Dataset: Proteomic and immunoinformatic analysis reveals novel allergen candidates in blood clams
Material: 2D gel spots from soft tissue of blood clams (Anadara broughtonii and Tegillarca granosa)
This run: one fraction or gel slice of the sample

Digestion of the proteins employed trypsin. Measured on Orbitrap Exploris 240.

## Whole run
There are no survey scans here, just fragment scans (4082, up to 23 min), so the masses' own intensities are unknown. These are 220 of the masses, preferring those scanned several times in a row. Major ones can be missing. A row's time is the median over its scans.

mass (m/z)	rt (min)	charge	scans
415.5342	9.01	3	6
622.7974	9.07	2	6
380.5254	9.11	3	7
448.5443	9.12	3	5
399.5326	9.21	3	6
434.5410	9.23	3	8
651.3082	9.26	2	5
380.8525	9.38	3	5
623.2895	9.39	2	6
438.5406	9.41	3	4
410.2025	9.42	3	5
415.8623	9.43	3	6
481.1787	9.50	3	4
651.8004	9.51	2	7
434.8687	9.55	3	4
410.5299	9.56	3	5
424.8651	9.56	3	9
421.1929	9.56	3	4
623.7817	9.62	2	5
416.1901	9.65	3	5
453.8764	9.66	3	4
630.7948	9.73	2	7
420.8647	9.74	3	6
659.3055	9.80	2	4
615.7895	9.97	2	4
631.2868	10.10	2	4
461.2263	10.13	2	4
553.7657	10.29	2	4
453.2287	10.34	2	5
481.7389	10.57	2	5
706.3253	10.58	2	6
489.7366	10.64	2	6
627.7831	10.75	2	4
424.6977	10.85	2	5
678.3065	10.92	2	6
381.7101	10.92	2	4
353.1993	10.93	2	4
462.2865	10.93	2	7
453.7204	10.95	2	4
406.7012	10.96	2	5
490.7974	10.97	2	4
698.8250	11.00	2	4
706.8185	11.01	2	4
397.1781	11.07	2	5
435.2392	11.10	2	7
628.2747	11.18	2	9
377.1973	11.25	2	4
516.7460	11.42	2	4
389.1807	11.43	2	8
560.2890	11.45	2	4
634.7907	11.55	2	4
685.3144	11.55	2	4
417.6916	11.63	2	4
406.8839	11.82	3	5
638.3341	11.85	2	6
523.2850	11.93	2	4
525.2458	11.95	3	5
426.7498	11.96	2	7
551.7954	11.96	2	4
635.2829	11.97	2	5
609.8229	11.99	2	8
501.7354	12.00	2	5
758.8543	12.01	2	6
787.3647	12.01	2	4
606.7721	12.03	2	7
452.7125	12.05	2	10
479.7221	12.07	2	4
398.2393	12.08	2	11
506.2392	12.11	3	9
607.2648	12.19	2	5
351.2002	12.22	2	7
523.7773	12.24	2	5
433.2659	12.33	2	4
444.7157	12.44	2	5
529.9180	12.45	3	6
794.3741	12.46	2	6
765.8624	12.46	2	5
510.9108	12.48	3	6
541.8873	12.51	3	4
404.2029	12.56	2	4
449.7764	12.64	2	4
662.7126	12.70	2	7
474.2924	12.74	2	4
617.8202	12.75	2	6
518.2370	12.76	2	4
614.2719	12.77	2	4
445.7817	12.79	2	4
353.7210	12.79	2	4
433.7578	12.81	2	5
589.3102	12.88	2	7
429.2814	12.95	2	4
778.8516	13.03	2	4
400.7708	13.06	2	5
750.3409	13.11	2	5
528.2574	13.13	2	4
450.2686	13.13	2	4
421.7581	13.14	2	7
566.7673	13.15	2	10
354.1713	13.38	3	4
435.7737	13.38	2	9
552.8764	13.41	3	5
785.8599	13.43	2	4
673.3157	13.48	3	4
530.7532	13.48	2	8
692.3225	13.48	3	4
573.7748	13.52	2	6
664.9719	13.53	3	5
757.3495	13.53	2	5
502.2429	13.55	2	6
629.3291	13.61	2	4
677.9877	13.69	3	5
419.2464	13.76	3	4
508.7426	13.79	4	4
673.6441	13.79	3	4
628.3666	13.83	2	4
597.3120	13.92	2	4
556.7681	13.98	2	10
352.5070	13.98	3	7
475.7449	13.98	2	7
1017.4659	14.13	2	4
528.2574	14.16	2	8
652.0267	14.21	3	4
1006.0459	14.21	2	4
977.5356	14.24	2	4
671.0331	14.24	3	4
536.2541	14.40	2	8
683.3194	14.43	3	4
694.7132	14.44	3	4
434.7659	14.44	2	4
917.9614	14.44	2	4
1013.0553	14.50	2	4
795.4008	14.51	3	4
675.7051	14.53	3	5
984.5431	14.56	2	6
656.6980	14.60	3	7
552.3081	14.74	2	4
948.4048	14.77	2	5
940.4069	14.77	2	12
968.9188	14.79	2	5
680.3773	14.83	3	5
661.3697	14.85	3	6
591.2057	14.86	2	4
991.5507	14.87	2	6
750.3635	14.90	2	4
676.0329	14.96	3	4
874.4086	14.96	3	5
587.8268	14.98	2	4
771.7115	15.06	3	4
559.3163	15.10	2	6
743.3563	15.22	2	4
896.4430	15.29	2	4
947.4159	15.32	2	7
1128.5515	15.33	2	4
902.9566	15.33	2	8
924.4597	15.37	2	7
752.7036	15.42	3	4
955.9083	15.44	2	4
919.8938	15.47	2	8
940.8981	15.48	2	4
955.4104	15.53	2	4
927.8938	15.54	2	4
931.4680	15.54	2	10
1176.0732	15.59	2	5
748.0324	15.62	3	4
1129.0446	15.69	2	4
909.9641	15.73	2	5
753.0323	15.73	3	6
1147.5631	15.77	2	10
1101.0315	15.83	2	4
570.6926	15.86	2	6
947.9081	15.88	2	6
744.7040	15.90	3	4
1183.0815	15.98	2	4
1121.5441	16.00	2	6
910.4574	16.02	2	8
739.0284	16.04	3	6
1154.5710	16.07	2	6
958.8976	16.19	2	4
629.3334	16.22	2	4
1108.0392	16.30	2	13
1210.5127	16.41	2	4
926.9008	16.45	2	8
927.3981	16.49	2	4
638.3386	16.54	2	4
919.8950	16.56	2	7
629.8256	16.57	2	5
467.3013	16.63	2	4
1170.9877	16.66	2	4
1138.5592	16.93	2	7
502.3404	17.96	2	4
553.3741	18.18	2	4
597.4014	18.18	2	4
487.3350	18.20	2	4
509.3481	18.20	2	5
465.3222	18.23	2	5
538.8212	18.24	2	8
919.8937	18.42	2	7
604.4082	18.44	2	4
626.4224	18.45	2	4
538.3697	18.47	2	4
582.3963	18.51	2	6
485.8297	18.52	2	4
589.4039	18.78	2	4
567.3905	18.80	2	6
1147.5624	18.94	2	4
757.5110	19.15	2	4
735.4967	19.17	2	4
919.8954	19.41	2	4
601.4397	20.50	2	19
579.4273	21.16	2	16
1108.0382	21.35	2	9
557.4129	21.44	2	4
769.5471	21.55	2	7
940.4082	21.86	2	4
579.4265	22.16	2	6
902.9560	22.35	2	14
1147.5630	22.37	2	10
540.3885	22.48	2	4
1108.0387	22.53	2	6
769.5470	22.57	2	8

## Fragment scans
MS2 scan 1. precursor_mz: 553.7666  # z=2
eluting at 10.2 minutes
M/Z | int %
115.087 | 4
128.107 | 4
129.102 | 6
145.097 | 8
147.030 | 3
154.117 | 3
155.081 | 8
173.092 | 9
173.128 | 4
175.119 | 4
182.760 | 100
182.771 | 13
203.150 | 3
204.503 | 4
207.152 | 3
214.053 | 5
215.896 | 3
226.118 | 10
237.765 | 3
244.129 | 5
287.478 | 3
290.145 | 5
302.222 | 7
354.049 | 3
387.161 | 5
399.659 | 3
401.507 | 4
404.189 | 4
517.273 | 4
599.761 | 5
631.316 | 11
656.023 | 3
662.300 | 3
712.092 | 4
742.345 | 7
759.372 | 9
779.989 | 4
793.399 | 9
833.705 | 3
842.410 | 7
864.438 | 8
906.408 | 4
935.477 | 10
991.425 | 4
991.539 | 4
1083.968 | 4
Explained peaks: y1 +R 175.119 | y2 +D 290.145 | y3 +N 404.189 | y4 +L 517.273 | y5 +N 631.316 | y6 +Q 759.372 | y7 +M[Oxidation] 906.408 | y3-NH3 387.161 | y6-NH3 742.345 | y7-CH4SO 842.410 | a2 173.128
Best candidate: VTM[Oxidation]QNLNDR - very strong

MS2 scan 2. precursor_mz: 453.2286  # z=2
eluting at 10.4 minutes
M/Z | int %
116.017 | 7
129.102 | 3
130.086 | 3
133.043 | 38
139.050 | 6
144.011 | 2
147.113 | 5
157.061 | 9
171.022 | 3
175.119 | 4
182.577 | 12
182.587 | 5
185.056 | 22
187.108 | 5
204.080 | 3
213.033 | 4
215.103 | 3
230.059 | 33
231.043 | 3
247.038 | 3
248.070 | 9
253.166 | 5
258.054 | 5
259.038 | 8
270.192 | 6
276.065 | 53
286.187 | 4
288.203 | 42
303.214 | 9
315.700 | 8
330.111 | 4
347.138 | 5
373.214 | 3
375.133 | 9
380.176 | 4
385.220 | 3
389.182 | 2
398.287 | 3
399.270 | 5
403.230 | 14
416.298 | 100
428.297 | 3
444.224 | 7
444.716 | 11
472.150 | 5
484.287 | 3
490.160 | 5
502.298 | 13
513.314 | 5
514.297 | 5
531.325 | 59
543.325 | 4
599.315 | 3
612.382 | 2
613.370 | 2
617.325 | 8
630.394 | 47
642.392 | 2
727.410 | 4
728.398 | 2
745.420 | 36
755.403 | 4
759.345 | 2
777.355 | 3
Explained peaks: y1 +K 147.113 | y2 +R 303.214 | y3 +I 416.298 | y4 +D 531.325 | y5 +V 630.394 | y5++ 315.700 | y6 +D 745.420 | y6++ 373.214 | b2 +C[Carbamidomethyl]D 276.065 | b3 +V 375.133 | b4 +D 490.160 | b6 +IR 759.345 | b6++ 380.176 | y1-H2O 129.102 | y1-NH3 130.086 | y2-NH3 286.187 | y3-H2O 398.287 | y3-NH3 399.270 | y4-H2O 513.314 | y4-NH3 514.297 | y5-H2O 612.382 | y5-NH3 613.370 | y6-H2O 727.410 | y6-NH3 728.398 | b2-H2O 258.054 | b4-H2O 472.150 | a1 133.043 | a2 248.070 | a3 347.138 | precursor-H2O++ 444.224 | precursor-NH3++ 444.716 | internal-DV-CO 187.108 | internal-DV 215.103 | internal-IR 270.192 | internal-DIR 385.220 | internal-VDIR 484.287
Best candidate: C[Carbamidomethyl]DVDIRK - strong; or C[Carbamidomethyl]DVDLRK - very weak
Leucine and isoleucine cannot be told apart here.

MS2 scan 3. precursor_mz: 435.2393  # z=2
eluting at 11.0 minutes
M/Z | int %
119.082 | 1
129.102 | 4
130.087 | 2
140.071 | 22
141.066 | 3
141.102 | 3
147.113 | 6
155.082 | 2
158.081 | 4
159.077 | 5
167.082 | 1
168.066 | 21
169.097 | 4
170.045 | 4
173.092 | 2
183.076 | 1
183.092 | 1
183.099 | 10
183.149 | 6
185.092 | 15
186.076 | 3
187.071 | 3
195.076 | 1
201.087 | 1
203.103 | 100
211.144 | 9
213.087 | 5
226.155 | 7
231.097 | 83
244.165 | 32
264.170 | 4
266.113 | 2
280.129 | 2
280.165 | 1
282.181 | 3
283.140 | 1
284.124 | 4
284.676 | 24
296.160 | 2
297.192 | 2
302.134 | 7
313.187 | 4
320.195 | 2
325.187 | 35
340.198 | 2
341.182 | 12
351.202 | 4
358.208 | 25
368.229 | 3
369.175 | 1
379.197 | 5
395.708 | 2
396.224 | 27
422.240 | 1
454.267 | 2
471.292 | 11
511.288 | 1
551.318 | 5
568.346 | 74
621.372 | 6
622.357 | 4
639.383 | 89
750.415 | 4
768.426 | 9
Explained peaks: y1 +K 147.113 | y2 +P 244.165 | y3 +N 358.208 | y4 +L 471.292 | y5 +P 568.346 | y5++ 284.676 | y6 +A 639.383 | y6++ 320.195 | y7 +E 768.426 | b2 +TE 231.097 | b3 +A 302.134 | y1-H2O 129.102 | y1-NH3 130.087 | y2-H2O 226.155 | y3-H2O 340.198 | y3-NH3 341.182 | y4-NH3 454.267 | y5-NH3 551.318 | y6-NH3 622.357 | y7-H2O 750.415 | b2-H2O 213.087 | b3-H2O 284.124 | a2 203.103 | internal-AP-CO 141.102 | internal-AP 169.097 | internal-EA-CO 173.092 | internal-EA-H2O 183.076 | internal-PL-CO 183.149 | internal-EA 201.087 | internal-PL 211.144 | internal-APL 282.181 | internal-PLN 325.187 | internal-APLN 396.224 | internal-PLNP 422.240
Best candidate: TEAPLNPK - very strong

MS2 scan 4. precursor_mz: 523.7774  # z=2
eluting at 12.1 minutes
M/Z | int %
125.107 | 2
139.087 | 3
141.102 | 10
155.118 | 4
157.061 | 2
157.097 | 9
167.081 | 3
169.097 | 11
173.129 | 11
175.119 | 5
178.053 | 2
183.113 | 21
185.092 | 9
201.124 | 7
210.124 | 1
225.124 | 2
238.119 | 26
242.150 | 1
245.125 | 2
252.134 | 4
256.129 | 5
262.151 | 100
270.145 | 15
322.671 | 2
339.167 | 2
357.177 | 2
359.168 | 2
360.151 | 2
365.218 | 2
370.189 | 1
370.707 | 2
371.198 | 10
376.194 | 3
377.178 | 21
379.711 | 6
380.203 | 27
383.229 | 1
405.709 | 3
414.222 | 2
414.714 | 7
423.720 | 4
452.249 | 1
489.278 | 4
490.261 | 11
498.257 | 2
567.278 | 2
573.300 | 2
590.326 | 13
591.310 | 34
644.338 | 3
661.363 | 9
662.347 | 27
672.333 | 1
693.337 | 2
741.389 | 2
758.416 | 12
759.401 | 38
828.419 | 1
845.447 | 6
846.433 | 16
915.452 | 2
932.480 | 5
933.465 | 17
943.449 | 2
Explained peaks: y1 +R 175.119 | y2 +S 262.151 | y3 +N[Deamidated] 377.178 | y4 +L 490.261 | y5 +T 591.310 | y6 +A 662.347 | y7 +P 759.401 | y7++ 380.203 | y8 +S 846.433 | y8++ 423.720 | y9 +S 933.465 | b2 +LS 201.124 | y2-NH3 245.125 | y3-H2O 359.168 | y3-NH3 360.151 | y5-H2O 573.300 | y6-H2O 644.338 | y6-H2O++ 322.671 | y7-H2O 741.389 | y7-H2O++ 371.198 | y8-H2O 828.419 | y8-H2O++ 414.714 | y9-H2O 915.452 | b2-H2O 183.113 | b3-H2O 270.145 | a2 173.129 | internal-PA-CO 141.102 | internal-SP-CO 157.097 | internal-SP-H2O 167.081 | internal-PA 169.097 | internal-SP 185.092 | internal-SPA-H2O 238.119 | internal-SPA 256.129 | internal-SPAT 357.177 | internal-PATL 383.229 | internal-PATLN[Deamidated] 498.257
Best candidate: LSSPATLN[Deamidated]SR - very strong

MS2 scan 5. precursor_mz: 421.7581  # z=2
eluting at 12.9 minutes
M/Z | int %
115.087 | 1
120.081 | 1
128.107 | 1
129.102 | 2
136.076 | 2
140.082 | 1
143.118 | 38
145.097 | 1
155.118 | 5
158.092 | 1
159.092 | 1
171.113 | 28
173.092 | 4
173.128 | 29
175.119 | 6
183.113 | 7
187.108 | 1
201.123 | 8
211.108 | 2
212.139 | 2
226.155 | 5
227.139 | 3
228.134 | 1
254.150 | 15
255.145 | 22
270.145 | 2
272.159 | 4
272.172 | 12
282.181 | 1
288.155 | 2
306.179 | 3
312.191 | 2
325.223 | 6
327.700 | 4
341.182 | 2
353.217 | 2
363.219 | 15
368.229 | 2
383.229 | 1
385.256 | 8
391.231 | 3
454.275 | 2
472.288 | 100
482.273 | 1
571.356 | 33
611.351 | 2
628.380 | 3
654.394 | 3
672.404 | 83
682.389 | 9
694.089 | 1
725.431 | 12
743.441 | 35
Explained peaks: y1 +R 175.119 | y2 +P 272.172 | y3 +L 385.256 | y4 +S 472.288 | y6 +TV 672.404 | y7 +A 743.441 | b2 +VA 171.113 | b3 +T 272.159 | y1-NH3 158.092 | y2-NH3 255.145 | y3-NH3 368.229 | y4-H2O 454.275 | y4-NH3++ 228.134 | y6-H2O 654.394 | y6-H2O++ 327.700 | y7-H2O 725.431 | y7-H2O++ 363.219 | b3-H2O 254.150 | b4-H2O 353.217 | a2 143.118 | internal-AT-CO 145.097 | internal-AT 173.092 | internal-TV-CO 173.128 | internal-TV-H2O 183.113 | internal-VS 187.108 | internal-TV 201.123 | internal-TVS-H2O 270.145 | internal-TVS 288.155
Best candidate: VATVSLPR - very strong

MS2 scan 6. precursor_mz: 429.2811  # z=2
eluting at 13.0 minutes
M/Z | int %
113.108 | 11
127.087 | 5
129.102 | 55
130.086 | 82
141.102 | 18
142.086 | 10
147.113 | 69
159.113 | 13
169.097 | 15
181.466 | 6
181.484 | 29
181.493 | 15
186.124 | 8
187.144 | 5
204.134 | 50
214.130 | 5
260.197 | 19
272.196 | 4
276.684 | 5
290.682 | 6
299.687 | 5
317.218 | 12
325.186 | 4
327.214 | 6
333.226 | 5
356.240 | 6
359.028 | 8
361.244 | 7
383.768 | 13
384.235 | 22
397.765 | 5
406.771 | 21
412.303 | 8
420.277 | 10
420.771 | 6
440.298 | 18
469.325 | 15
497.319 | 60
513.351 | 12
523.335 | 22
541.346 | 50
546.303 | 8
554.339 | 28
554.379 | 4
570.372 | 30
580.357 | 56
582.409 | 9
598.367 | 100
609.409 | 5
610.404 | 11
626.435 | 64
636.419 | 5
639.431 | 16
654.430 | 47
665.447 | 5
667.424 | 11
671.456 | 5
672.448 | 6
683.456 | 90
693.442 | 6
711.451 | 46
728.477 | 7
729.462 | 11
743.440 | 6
Explained peaks: y1 +K 147.113 | y2 +L 260.197 | y3 +T 361.244 | b2 +RG 214.130 | b3 +L 327.214 | b4 +G 384.235 | b5 +L 497.319 | b6 +T 598.367 | b6++ 299.687 | b7 +L 711.451 | y1-H2O 129.102 | y1-NH3 130.086 | b6-H2O 580.357 | b6-H2O++ 290.682 | b7-H2O 693.442 | a4 356.240 | a5 469.325 | a6 570.372 | a7 683.456 | precursor-H2O++ 420.277 | precursor-NH3++ 420.771
Best candidate: RGLGLTLK - very strong

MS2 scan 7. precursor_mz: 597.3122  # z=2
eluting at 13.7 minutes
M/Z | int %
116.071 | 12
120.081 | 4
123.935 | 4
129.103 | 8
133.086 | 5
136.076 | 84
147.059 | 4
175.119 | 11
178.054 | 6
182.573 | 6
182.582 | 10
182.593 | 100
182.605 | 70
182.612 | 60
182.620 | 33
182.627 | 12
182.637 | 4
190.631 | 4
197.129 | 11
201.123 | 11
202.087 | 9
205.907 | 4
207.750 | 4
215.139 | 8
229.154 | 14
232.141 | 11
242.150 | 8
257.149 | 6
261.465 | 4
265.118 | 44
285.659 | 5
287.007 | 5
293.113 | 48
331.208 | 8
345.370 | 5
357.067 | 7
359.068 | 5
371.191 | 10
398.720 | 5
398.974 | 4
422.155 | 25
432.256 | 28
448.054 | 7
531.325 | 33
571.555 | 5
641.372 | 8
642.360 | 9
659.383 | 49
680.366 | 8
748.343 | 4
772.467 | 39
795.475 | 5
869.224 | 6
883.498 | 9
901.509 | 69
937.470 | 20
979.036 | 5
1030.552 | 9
Explained peaks: y1 +R 175.119 | y2 +G 232.141 | y3 +V 331.208 | y4 +T 432.256 | y5 +V 531.325 | y6 +Q 659.383 | y7 +L 772.467 | y8 +E 901.509 | y9 +E 1030.552 | b2 +YE 293.113 | b3 +E 422.155 | y6-H2O 641.372 | y6-NH3 642.360 | y8-H2O 883.498 | a2 265.118 | internal-VT 201.123 | internal-LQ 242.150 | internal-ELQ 371.191 | imm. Y 136.076
Best candidate: YEELQVTVGR - very strong

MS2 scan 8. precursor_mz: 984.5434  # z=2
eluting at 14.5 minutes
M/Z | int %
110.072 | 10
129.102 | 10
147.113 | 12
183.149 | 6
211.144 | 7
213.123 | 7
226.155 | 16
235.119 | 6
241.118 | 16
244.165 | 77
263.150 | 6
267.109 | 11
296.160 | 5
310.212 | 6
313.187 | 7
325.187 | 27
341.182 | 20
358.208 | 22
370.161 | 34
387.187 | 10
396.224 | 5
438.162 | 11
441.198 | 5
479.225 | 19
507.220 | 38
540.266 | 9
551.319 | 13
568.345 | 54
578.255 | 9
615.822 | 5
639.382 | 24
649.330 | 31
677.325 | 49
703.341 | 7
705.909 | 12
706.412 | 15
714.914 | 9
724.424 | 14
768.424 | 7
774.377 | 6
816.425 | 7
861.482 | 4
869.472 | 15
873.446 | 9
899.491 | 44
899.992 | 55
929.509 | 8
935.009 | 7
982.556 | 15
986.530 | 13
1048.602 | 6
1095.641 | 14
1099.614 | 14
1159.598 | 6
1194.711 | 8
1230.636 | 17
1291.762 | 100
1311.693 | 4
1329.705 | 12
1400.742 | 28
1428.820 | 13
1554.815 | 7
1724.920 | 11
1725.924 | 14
Against scan 3, the neutral mass is about 1098.61 Da heavier. Recurring here: scan 3's y1, y2, y3, y5, y6 and y7. Shifted by that mass: scan 3's b2 to 1329.705 (b12 here), b3 to 1400.742 (b13 here).
Explained peaks: y1 +K 147.113 | y2 +P 244.165 | y3 +N 358.208 | y5 +PL 568.345 | y6 +A 639.382 | y7 +E 768.424 | y8 +T 869.472 | y9 +L 982.556 | y10 +L 1095.641 | y11 +V 1194.711 | y12 +P 1291.762 | y13 +H 1428.820 | y13++ 714.914 | b5 540.266 | b6 +H 677.325 | b7 +P 774.377 | b8 +V 873.446 | b9 +L 986.530 | b10 +L 1099.614 | b12 +TE 1329.705 | b13 +A 1400.742 | b16 +PLN 1724.920 | y1-H2O 129.102 | y2-H2O 226.155 | y3-NH3 341.182 | y5-NH3 551.319 | y13-H2O++ 705.909 | b12-H2O 1311.693 | a6 649.330 | internal-PL-CO 183.149 | internal-PL 211.144 | internal-HP 235.119 | internal-EH 267.109 | internal-PVL 310.212 | internal-PLN 325.187 | internal-APLN 396.224 | imm. H 110.072 | y13-H2O++ 13C 706.412 | b16 13C 1725.924
Best candidate: IAPEEHPVLLTEAPLNPK - very strong

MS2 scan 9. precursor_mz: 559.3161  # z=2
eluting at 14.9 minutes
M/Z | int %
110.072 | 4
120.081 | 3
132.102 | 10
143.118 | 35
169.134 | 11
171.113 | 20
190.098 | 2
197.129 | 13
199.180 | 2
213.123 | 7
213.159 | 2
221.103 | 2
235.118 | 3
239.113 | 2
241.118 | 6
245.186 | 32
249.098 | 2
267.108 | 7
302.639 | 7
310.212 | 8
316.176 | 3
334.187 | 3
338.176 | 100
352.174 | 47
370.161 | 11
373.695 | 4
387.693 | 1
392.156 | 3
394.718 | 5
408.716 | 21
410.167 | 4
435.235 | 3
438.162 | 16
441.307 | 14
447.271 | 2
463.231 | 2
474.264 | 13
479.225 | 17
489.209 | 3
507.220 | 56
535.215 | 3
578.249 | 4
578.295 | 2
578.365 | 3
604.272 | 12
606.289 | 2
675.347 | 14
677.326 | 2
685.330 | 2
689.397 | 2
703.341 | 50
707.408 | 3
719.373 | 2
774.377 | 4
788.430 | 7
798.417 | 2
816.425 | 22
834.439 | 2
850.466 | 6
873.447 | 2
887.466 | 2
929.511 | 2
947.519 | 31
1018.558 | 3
Compared with scan 8, this peptide measures about 850.45 Da lighter. The peaks in common include scan 8's b6, b7 and b8. Shifted by that mass: that scan's y9 to 132.102 (y1 here), y10 to 245.186 (y2 here), y12 to 441.307 (y4 here), y13 to 578.365 (y5 here).
Explained peaks: y1 +L 132.102 | y2 +L 245.186 | y4 +PV 441.307 | y5 +H 578.365 | y6 +E 707.408 | b6 677.326 | b7 +P 774.377 | b7++ 387.693 | b8 +V 873.447 | y6-H2O 689.397 | imm. H 110.072
Best candidate: IAPEEHPVLL - moderate

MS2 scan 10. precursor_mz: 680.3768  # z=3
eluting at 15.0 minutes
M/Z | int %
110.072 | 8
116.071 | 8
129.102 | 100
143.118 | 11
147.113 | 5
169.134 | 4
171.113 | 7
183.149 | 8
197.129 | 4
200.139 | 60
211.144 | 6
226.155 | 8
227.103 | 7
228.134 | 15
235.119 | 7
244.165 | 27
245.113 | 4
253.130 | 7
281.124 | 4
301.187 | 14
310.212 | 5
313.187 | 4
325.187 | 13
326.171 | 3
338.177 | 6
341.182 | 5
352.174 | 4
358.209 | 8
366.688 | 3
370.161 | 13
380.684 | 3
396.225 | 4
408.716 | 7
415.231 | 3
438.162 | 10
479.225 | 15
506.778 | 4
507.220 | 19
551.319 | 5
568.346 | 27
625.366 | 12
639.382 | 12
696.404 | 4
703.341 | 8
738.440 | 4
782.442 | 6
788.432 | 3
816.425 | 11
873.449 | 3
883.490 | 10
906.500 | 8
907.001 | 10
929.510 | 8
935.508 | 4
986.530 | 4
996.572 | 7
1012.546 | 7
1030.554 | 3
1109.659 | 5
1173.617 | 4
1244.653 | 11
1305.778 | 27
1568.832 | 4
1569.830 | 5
Explained peaks: y1 +K 147.113 | y2 +P 244.165 | y3 +N 358.209 | y5 +PL 568.346 | y6 +A 639.382 | y12 1305.778 | b1 +[Carbamidomethyl]-I 171.113 | b14 1568.832 | y1-H2O 129.102 | y2-H2O 226.155 | y3-NH3 341.182 | y5-NH3 551.319 | a1 143.118 | internal-PLN 325.187 | internal-APLN 396.225 | internal-PEEHPI 703.341 | imm. H 110.072 | b14 13C 1569.830
Best candidate: [Carbamidomethyl]-IAPEEHPILLTEAPLNPK - weak

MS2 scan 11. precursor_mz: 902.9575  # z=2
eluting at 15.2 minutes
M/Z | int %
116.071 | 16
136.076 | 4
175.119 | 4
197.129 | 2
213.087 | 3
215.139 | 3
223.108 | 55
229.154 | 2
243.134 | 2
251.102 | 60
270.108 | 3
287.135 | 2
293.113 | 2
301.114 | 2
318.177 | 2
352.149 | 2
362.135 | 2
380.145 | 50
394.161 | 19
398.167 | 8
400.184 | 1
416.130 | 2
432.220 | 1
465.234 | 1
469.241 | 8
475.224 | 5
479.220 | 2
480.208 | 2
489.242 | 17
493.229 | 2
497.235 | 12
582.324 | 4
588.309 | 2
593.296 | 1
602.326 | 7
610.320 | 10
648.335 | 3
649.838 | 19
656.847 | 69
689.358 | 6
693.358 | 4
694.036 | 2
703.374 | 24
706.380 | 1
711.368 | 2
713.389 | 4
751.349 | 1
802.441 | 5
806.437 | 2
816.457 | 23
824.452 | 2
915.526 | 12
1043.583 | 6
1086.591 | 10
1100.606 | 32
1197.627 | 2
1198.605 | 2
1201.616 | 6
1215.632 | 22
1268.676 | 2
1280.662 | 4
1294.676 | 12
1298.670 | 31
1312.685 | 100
Explained peaks: y1 +R 175.119 | y4 +GNE 475.224 | y5 +I 588.309 | y6 +T 689.358 | y7 +I 802.441 | y8 +I 915.526 | y9 +Q 1043.583 | y10 +G 1100.606 | y11 +D 1215.632 | y12 +P 1312.685 | y12++ 656.847 | y13++ +L 713.389 | b2 +SY 251.102 | b3 +E 380.145 | b4 +L 493.229 | y2-NH3 287.135 | y11-H2O 1197.627 | y11-NH3 1198.605 | y12-H2O 1294.676 | y12-NH3++ 648.335 | b3-H2O 362.135 | a2 223.108 | a3 352.149 | a4 465.234 | internal-IT-H2O 197.129 | internal-PD 213.087 | internal-IT 215.139 | internal-EL 243.134 | internal-PDG 270.108 | internal-YE 293.113 | internal-DGQ 301.114 | internal-PDGQ 398.167 | imm. Y 136.076
Best candidate: SYELPDGQIITIGNER - very strong

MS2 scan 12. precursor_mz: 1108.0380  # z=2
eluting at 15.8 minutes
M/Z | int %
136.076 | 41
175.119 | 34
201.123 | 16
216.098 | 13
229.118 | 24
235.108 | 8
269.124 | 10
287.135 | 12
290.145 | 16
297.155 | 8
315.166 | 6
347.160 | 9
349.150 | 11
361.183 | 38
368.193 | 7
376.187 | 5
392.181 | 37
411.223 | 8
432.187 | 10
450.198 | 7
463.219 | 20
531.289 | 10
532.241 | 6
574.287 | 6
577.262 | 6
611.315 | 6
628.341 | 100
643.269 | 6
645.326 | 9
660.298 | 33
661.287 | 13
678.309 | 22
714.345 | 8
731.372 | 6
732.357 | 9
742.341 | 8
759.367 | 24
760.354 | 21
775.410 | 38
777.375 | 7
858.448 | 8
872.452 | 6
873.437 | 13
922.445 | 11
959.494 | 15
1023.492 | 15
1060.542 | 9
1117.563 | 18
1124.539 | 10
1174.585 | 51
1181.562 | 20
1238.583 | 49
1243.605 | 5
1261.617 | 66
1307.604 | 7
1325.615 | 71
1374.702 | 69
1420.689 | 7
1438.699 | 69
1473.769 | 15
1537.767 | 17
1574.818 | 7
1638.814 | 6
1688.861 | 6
Explained peaks: y1 +R 175.119 | y2 +D 290.145 | y3 +A 361.183 | y5 +GI 531.289 | y6 +P 628.341 | y7 +F 775.410 | y8 +M[Oxidation] 922.445 | y9 +T 1023.492 | y10 +T 1124.539 | y11 +G 1181.562 | y12 +G 1238.583 | y13 +S 1325.615 | y14 +L 1438.699 | y15 +V 1537.767 | y16 +T 1638.814 | b2 +DL 229.118 | b3 +Y 392.181 | b4 +A 463.219 | b5 +N 577.262 | b6 +T 678.309 | b7 +V 777.375 | y6-NH3 611.315 | y8-CH4SO 858.448 | y9-CH4SO 959.494 | y10-CH4SO 1060.542 | y11-CH4SO 1117.563 | y12-CH4SO 1174.585 | y13-CH4SO 1261.617 | y13-H2O 1307.604 | y14-CH4SO 1374.702 | y14-H2O 1420.689 | y15-CH4SO 1473.769 | y16-CH4SO 1574.818 | y17-CH4SO 1688.861 | b6-H2O 660.298 | b6-NH3 661.287 | b7-H2O 759.367 | b7-NH3 760.354 | b8-H2O 872.452 | b8-NH3 873.437 | a2 201.123 | internal-NT 216.098 | internal-YA 235.108 | internal-ANT-H2O 269.124 | internal-ANT 287.135 | internal-NTV-H2O 297.155 | internal-NTV 315.166 | internal-YAN 349.150 | internal-YANT 450.198 | imm. Y 136.076
Best candidate: DLYANTVLSGGTTM[Oxidation]FPGIADR - very strong

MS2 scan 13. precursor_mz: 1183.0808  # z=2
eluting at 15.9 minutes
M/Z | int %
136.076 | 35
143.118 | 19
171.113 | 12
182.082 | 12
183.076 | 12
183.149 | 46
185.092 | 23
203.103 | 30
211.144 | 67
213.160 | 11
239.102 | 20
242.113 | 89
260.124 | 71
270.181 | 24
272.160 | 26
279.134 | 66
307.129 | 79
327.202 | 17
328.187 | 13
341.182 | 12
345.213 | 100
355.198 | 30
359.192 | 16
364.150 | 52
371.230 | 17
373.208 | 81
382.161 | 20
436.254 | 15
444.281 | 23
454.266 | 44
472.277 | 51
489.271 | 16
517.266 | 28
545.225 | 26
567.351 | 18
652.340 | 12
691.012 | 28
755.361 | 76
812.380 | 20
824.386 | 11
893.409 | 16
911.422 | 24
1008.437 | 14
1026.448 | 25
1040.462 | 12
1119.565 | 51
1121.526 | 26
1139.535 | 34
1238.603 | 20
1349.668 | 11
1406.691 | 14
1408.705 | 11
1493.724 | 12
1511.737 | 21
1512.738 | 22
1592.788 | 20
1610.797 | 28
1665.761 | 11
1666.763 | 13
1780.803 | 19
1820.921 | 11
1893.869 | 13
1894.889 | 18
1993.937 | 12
Explained peaks: y7 812.380 | y12 1349.668 | y13 +G 1406.691 | y16 +SGD 1665.761 | y17 +D 1780.803 | y18 +L 1893.869 | b2 +TT 203.103 | b3 +G 260.124 | b4 +I 373.208 | b5 +V 472.277 | y16-H2O++ 824.386 | b2-H2O 185.092 | b3-H2O 242.113 | b4-H2O 355.198 | b5-H2O 454.266 | b6-H2O 567.351 | a4 345.213 | a5 444.281 | internal-GIV 270.181 | internal-TGI 272.160 | internal-VLD 328.187 | internal-TGIV 371.230 | imm. Y 136.076 | y16 13C 1666.763 | y18 13C 1894.889
Best candidate: TTGIVLDSGDGVTHTVPIYEGYA - strong

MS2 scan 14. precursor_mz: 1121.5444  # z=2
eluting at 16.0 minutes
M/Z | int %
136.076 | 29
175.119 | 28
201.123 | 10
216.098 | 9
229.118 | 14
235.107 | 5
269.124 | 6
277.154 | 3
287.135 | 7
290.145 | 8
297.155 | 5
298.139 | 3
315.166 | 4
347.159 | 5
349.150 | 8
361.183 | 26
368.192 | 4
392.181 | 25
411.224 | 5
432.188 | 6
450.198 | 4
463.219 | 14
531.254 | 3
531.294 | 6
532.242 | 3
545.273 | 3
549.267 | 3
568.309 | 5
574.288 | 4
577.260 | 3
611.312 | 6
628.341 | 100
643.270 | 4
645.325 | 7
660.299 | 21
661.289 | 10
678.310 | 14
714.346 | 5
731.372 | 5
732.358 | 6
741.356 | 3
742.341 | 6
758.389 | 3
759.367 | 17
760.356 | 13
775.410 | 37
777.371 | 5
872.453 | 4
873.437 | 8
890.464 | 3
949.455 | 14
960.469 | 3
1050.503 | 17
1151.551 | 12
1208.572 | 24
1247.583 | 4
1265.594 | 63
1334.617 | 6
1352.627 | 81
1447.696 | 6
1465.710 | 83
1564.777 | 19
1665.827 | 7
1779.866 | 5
Explained peaks: y1 +R 175.119 | y2 +D 290.145 | y3 +A 361.183 | y5 +GI 531.294 | y6 +P 628.341 | y7 +F 775.410 | y10 +STM[Carbamidomethyl] 1151.551 | y11 +G 1208.572 | y12 +G 1265.594 | y13 +S 1352.627 | y14 +L 1465.710 | y15 +V 1564.777 | y16 +T 1665.827 | y17 +N 1779.866 | b2 +DL 229.118 | b3 +Y 392.181 | b4 +A 463.219 | b5 +N 577.260 | b6 +T 678.310 | b7 +V 777.371 | b8 +L 890.464 | y6-NH3 611.312 | y7-NH3 758.389 | y12-H2O 1247.583 | y13-H2O 1334.617 | y14-H2O 1447.696 | b6-H2O 660.299 | b6-NH3 661.289 | b7-H2O 759.367 | b7-NH3 760.356 | b8-H2O 872.453 | b8-NH3 873.437 | b9-NH3 960.469 | a2 201.123 | a5 549.267 | internal-NT 216.098 | internal-YA 235.107 | internal-ANT-H2O 269.124 | internal-LY 277.154 | internal-ANT 287.135 | internal-NTV-H2O 297.155 | internal-NTV 315.166 | internal-YAN 349.150 | internal-YANT 450.198 | imm. Y 136.076
Best candidate: DLYANTVLSGGSTM[Carbamidomethyl]FPGIADR - moderate

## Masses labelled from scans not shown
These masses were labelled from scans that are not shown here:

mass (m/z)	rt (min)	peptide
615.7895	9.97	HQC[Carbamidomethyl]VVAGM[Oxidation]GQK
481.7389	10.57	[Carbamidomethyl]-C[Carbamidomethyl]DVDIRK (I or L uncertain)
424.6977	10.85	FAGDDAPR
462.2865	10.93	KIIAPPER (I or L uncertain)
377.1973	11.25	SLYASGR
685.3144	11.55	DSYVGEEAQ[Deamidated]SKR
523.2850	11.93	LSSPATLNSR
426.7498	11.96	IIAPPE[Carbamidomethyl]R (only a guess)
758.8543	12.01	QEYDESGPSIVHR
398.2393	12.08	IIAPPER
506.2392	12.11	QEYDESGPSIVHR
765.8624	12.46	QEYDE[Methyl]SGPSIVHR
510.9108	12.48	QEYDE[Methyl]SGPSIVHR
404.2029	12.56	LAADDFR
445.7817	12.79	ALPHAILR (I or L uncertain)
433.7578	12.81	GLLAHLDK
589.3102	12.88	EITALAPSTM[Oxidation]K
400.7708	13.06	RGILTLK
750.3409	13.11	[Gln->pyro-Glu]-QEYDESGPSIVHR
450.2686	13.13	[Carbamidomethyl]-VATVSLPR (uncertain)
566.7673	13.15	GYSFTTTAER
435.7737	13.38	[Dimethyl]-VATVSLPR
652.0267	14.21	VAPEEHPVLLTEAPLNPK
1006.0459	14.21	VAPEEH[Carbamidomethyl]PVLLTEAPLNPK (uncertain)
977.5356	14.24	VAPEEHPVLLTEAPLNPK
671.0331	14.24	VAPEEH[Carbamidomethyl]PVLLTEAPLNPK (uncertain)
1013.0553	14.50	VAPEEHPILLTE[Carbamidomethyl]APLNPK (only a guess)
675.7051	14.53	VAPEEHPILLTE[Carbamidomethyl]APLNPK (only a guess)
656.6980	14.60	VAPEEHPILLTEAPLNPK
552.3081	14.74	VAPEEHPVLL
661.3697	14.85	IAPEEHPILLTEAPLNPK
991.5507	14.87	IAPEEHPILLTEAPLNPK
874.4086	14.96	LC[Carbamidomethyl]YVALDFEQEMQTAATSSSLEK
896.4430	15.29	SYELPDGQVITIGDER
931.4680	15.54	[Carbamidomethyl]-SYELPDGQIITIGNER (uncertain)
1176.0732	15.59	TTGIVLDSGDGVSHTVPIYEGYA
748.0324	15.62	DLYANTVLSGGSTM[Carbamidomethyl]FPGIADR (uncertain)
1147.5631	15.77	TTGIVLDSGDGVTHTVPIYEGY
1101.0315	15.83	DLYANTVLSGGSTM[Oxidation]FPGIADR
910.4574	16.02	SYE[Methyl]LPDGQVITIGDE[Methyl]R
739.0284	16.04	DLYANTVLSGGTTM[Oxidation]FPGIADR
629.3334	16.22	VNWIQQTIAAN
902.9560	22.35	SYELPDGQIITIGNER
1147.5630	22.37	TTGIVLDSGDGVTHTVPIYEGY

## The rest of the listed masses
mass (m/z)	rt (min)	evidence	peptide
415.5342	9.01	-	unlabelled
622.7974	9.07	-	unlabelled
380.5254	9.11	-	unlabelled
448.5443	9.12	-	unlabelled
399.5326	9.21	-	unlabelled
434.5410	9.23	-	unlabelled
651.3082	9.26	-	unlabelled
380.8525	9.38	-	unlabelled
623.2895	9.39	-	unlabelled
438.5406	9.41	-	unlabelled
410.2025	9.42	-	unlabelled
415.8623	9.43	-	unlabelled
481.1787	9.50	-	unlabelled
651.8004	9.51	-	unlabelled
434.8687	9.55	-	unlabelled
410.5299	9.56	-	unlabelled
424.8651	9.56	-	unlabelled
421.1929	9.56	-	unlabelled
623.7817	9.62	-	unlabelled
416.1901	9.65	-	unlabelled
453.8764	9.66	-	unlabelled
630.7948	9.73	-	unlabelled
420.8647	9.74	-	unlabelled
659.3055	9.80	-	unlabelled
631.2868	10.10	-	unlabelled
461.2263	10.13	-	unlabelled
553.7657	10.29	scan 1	VTM[Oxidation]QNLNDR
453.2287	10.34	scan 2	C[Carbamidomethyl]DVDIRK
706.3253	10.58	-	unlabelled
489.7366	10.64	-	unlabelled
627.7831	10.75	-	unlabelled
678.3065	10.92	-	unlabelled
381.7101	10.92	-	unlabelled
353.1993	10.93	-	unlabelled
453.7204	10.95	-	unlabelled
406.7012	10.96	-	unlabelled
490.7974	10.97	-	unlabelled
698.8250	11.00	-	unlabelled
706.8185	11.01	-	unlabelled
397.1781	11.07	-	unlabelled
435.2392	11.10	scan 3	TEAPLNPK
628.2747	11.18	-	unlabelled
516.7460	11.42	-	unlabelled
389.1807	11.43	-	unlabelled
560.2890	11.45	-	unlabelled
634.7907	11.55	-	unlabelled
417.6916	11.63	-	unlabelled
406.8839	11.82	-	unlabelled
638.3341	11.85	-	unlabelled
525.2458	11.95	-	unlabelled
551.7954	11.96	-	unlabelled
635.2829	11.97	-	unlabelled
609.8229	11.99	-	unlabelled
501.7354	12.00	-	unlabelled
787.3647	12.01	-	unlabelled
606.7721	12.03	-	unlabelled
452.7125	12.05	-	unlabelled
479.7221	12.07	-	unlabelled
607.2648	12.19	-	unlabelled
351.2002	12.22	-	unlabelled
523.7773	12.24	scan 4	LSSPATLN[Deamidated]SR
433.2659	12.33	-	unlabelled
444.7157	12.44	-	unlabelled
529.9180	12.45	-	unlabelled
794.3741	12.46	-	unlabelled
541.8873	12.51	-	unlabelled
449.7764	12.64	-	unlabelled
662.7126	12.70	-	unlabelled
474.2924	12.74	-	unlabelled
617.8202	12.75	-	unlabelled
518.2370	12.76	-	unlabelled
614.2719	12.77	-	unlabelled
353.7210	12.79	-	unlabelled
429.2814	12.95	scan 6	RGLGLTLK
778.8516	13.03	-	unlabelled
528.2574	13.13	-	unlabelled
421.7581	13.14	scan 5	VATVSLPR
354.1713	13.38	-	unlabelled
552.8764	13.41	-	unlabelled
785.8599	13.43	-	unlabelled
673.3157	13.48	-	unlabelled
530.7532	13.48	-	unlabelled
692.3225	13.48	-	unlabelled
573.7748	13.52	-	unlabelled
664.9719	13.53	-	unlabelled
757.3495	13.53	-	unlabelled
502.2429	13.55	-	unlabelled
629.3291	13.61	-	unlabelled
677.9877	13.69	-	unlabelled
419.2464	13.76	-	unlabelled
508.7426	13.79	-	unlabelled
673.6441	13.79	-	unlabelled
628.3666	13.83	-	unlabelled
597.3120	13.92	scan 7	YEELQVTVGR
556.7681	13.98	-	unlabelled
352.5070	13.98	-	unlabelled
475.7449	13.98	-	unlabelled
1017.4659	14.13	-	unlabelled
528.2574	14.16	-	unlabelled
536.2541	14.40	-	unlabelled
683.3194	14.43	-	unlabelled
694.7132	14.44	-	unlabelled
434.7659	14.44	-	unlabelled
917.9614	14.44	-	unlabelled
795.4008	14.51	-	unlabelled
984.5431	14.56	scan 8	IAPEEHPVLLTEAPLNPK
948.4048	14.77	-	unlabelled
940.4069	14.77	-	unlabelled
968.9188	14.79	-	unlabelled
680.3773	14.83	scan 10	[Carbamidomethyl]-IAPEEHPILLTEAPLNPK (only a guess)
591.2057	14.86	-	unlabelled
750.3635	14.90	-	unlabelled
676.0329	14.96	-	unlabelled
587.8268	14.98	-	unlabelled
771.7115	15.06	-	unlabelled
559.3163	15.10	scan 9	IAPEEHPVLL (uncertain)
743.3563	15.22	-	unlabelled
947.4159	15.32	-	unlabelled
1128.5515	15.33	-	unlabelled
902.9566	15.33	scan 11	SYELPDGQIITIGNER
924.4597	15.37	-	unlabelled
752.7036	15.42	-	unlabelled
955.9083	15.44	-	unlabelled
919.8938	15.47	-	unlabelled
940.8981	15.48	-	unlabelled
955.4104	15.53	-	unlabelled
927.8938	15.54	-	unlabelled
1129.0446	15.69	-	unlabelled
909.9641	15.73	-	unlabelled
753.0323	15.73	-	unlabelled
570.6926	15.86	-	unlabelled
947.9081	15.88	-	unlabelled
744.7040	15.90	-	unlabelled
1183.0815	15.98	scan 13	TTGIVLDSGDGVTHTVPIYEGYA
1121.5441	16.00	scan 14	DLYANTVLSGGSTM[Carbamidomethyl]FPGIADR (uncertain)
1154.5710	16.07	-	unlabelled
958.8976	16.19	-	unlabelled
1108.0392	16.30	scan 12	DLYANTVLSGGTTM[Oxidation]FPGIADR
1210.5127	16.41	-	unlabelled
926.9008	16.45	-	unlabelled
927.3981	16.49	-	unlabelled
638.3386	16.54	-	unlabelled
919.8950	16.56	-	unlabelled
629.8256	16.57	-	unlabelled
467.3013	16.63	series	likely a PEG-type polymer or detergent, in a series 44.026 Da apart in neutral mass
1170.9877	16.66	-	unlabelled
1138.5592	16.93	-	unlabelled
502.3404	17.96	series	likely a PEG-type polymer or detergent, in a series 44.026 Da apart in neutral mass
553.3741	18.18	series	likely a PEG-type polymer or detergent, in a series 44.026 Da apart in neutral mass
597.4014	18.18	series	likely a PEG-type polymer or detergent, in a series 44.026 Da apart in neutral mass
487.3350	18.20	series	likely a PEG-type polymer or detergent, in a series 44.026 Da apart in neutral mass
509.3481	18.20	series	likely a PEG-type polymer or detergent, in a series 44.026 Da apart in neutral mass
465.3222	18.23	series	likely a PEG-type polymer or detergent, in a series 44.026 Da apart in neutral mass
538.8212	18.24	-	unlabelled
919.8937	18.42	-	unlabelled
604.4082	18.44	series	likely a PEG-type polymer or detergent, in a series 44.026 Da apart in neutral mass
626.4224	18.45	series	likely a PEG-type polymer or detergent, in a series 44.026 Da apart in neutral mass
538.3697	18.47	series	likely a PEG-type polymer or detergent, in a series 44.026 Da apart in neutral mass
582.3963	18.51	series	likely a PEG-type polymer or detergent, in a series 44.026 Da apart in neutral mass
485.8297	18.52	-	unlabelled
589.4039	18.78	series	likely a PEG-type polymer or detergent, in a series 44.026 Da apart in neutral mass
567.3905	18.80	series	likely a PEG-type polymer or detergent, in a series 44.026 Da apart in neutral mass
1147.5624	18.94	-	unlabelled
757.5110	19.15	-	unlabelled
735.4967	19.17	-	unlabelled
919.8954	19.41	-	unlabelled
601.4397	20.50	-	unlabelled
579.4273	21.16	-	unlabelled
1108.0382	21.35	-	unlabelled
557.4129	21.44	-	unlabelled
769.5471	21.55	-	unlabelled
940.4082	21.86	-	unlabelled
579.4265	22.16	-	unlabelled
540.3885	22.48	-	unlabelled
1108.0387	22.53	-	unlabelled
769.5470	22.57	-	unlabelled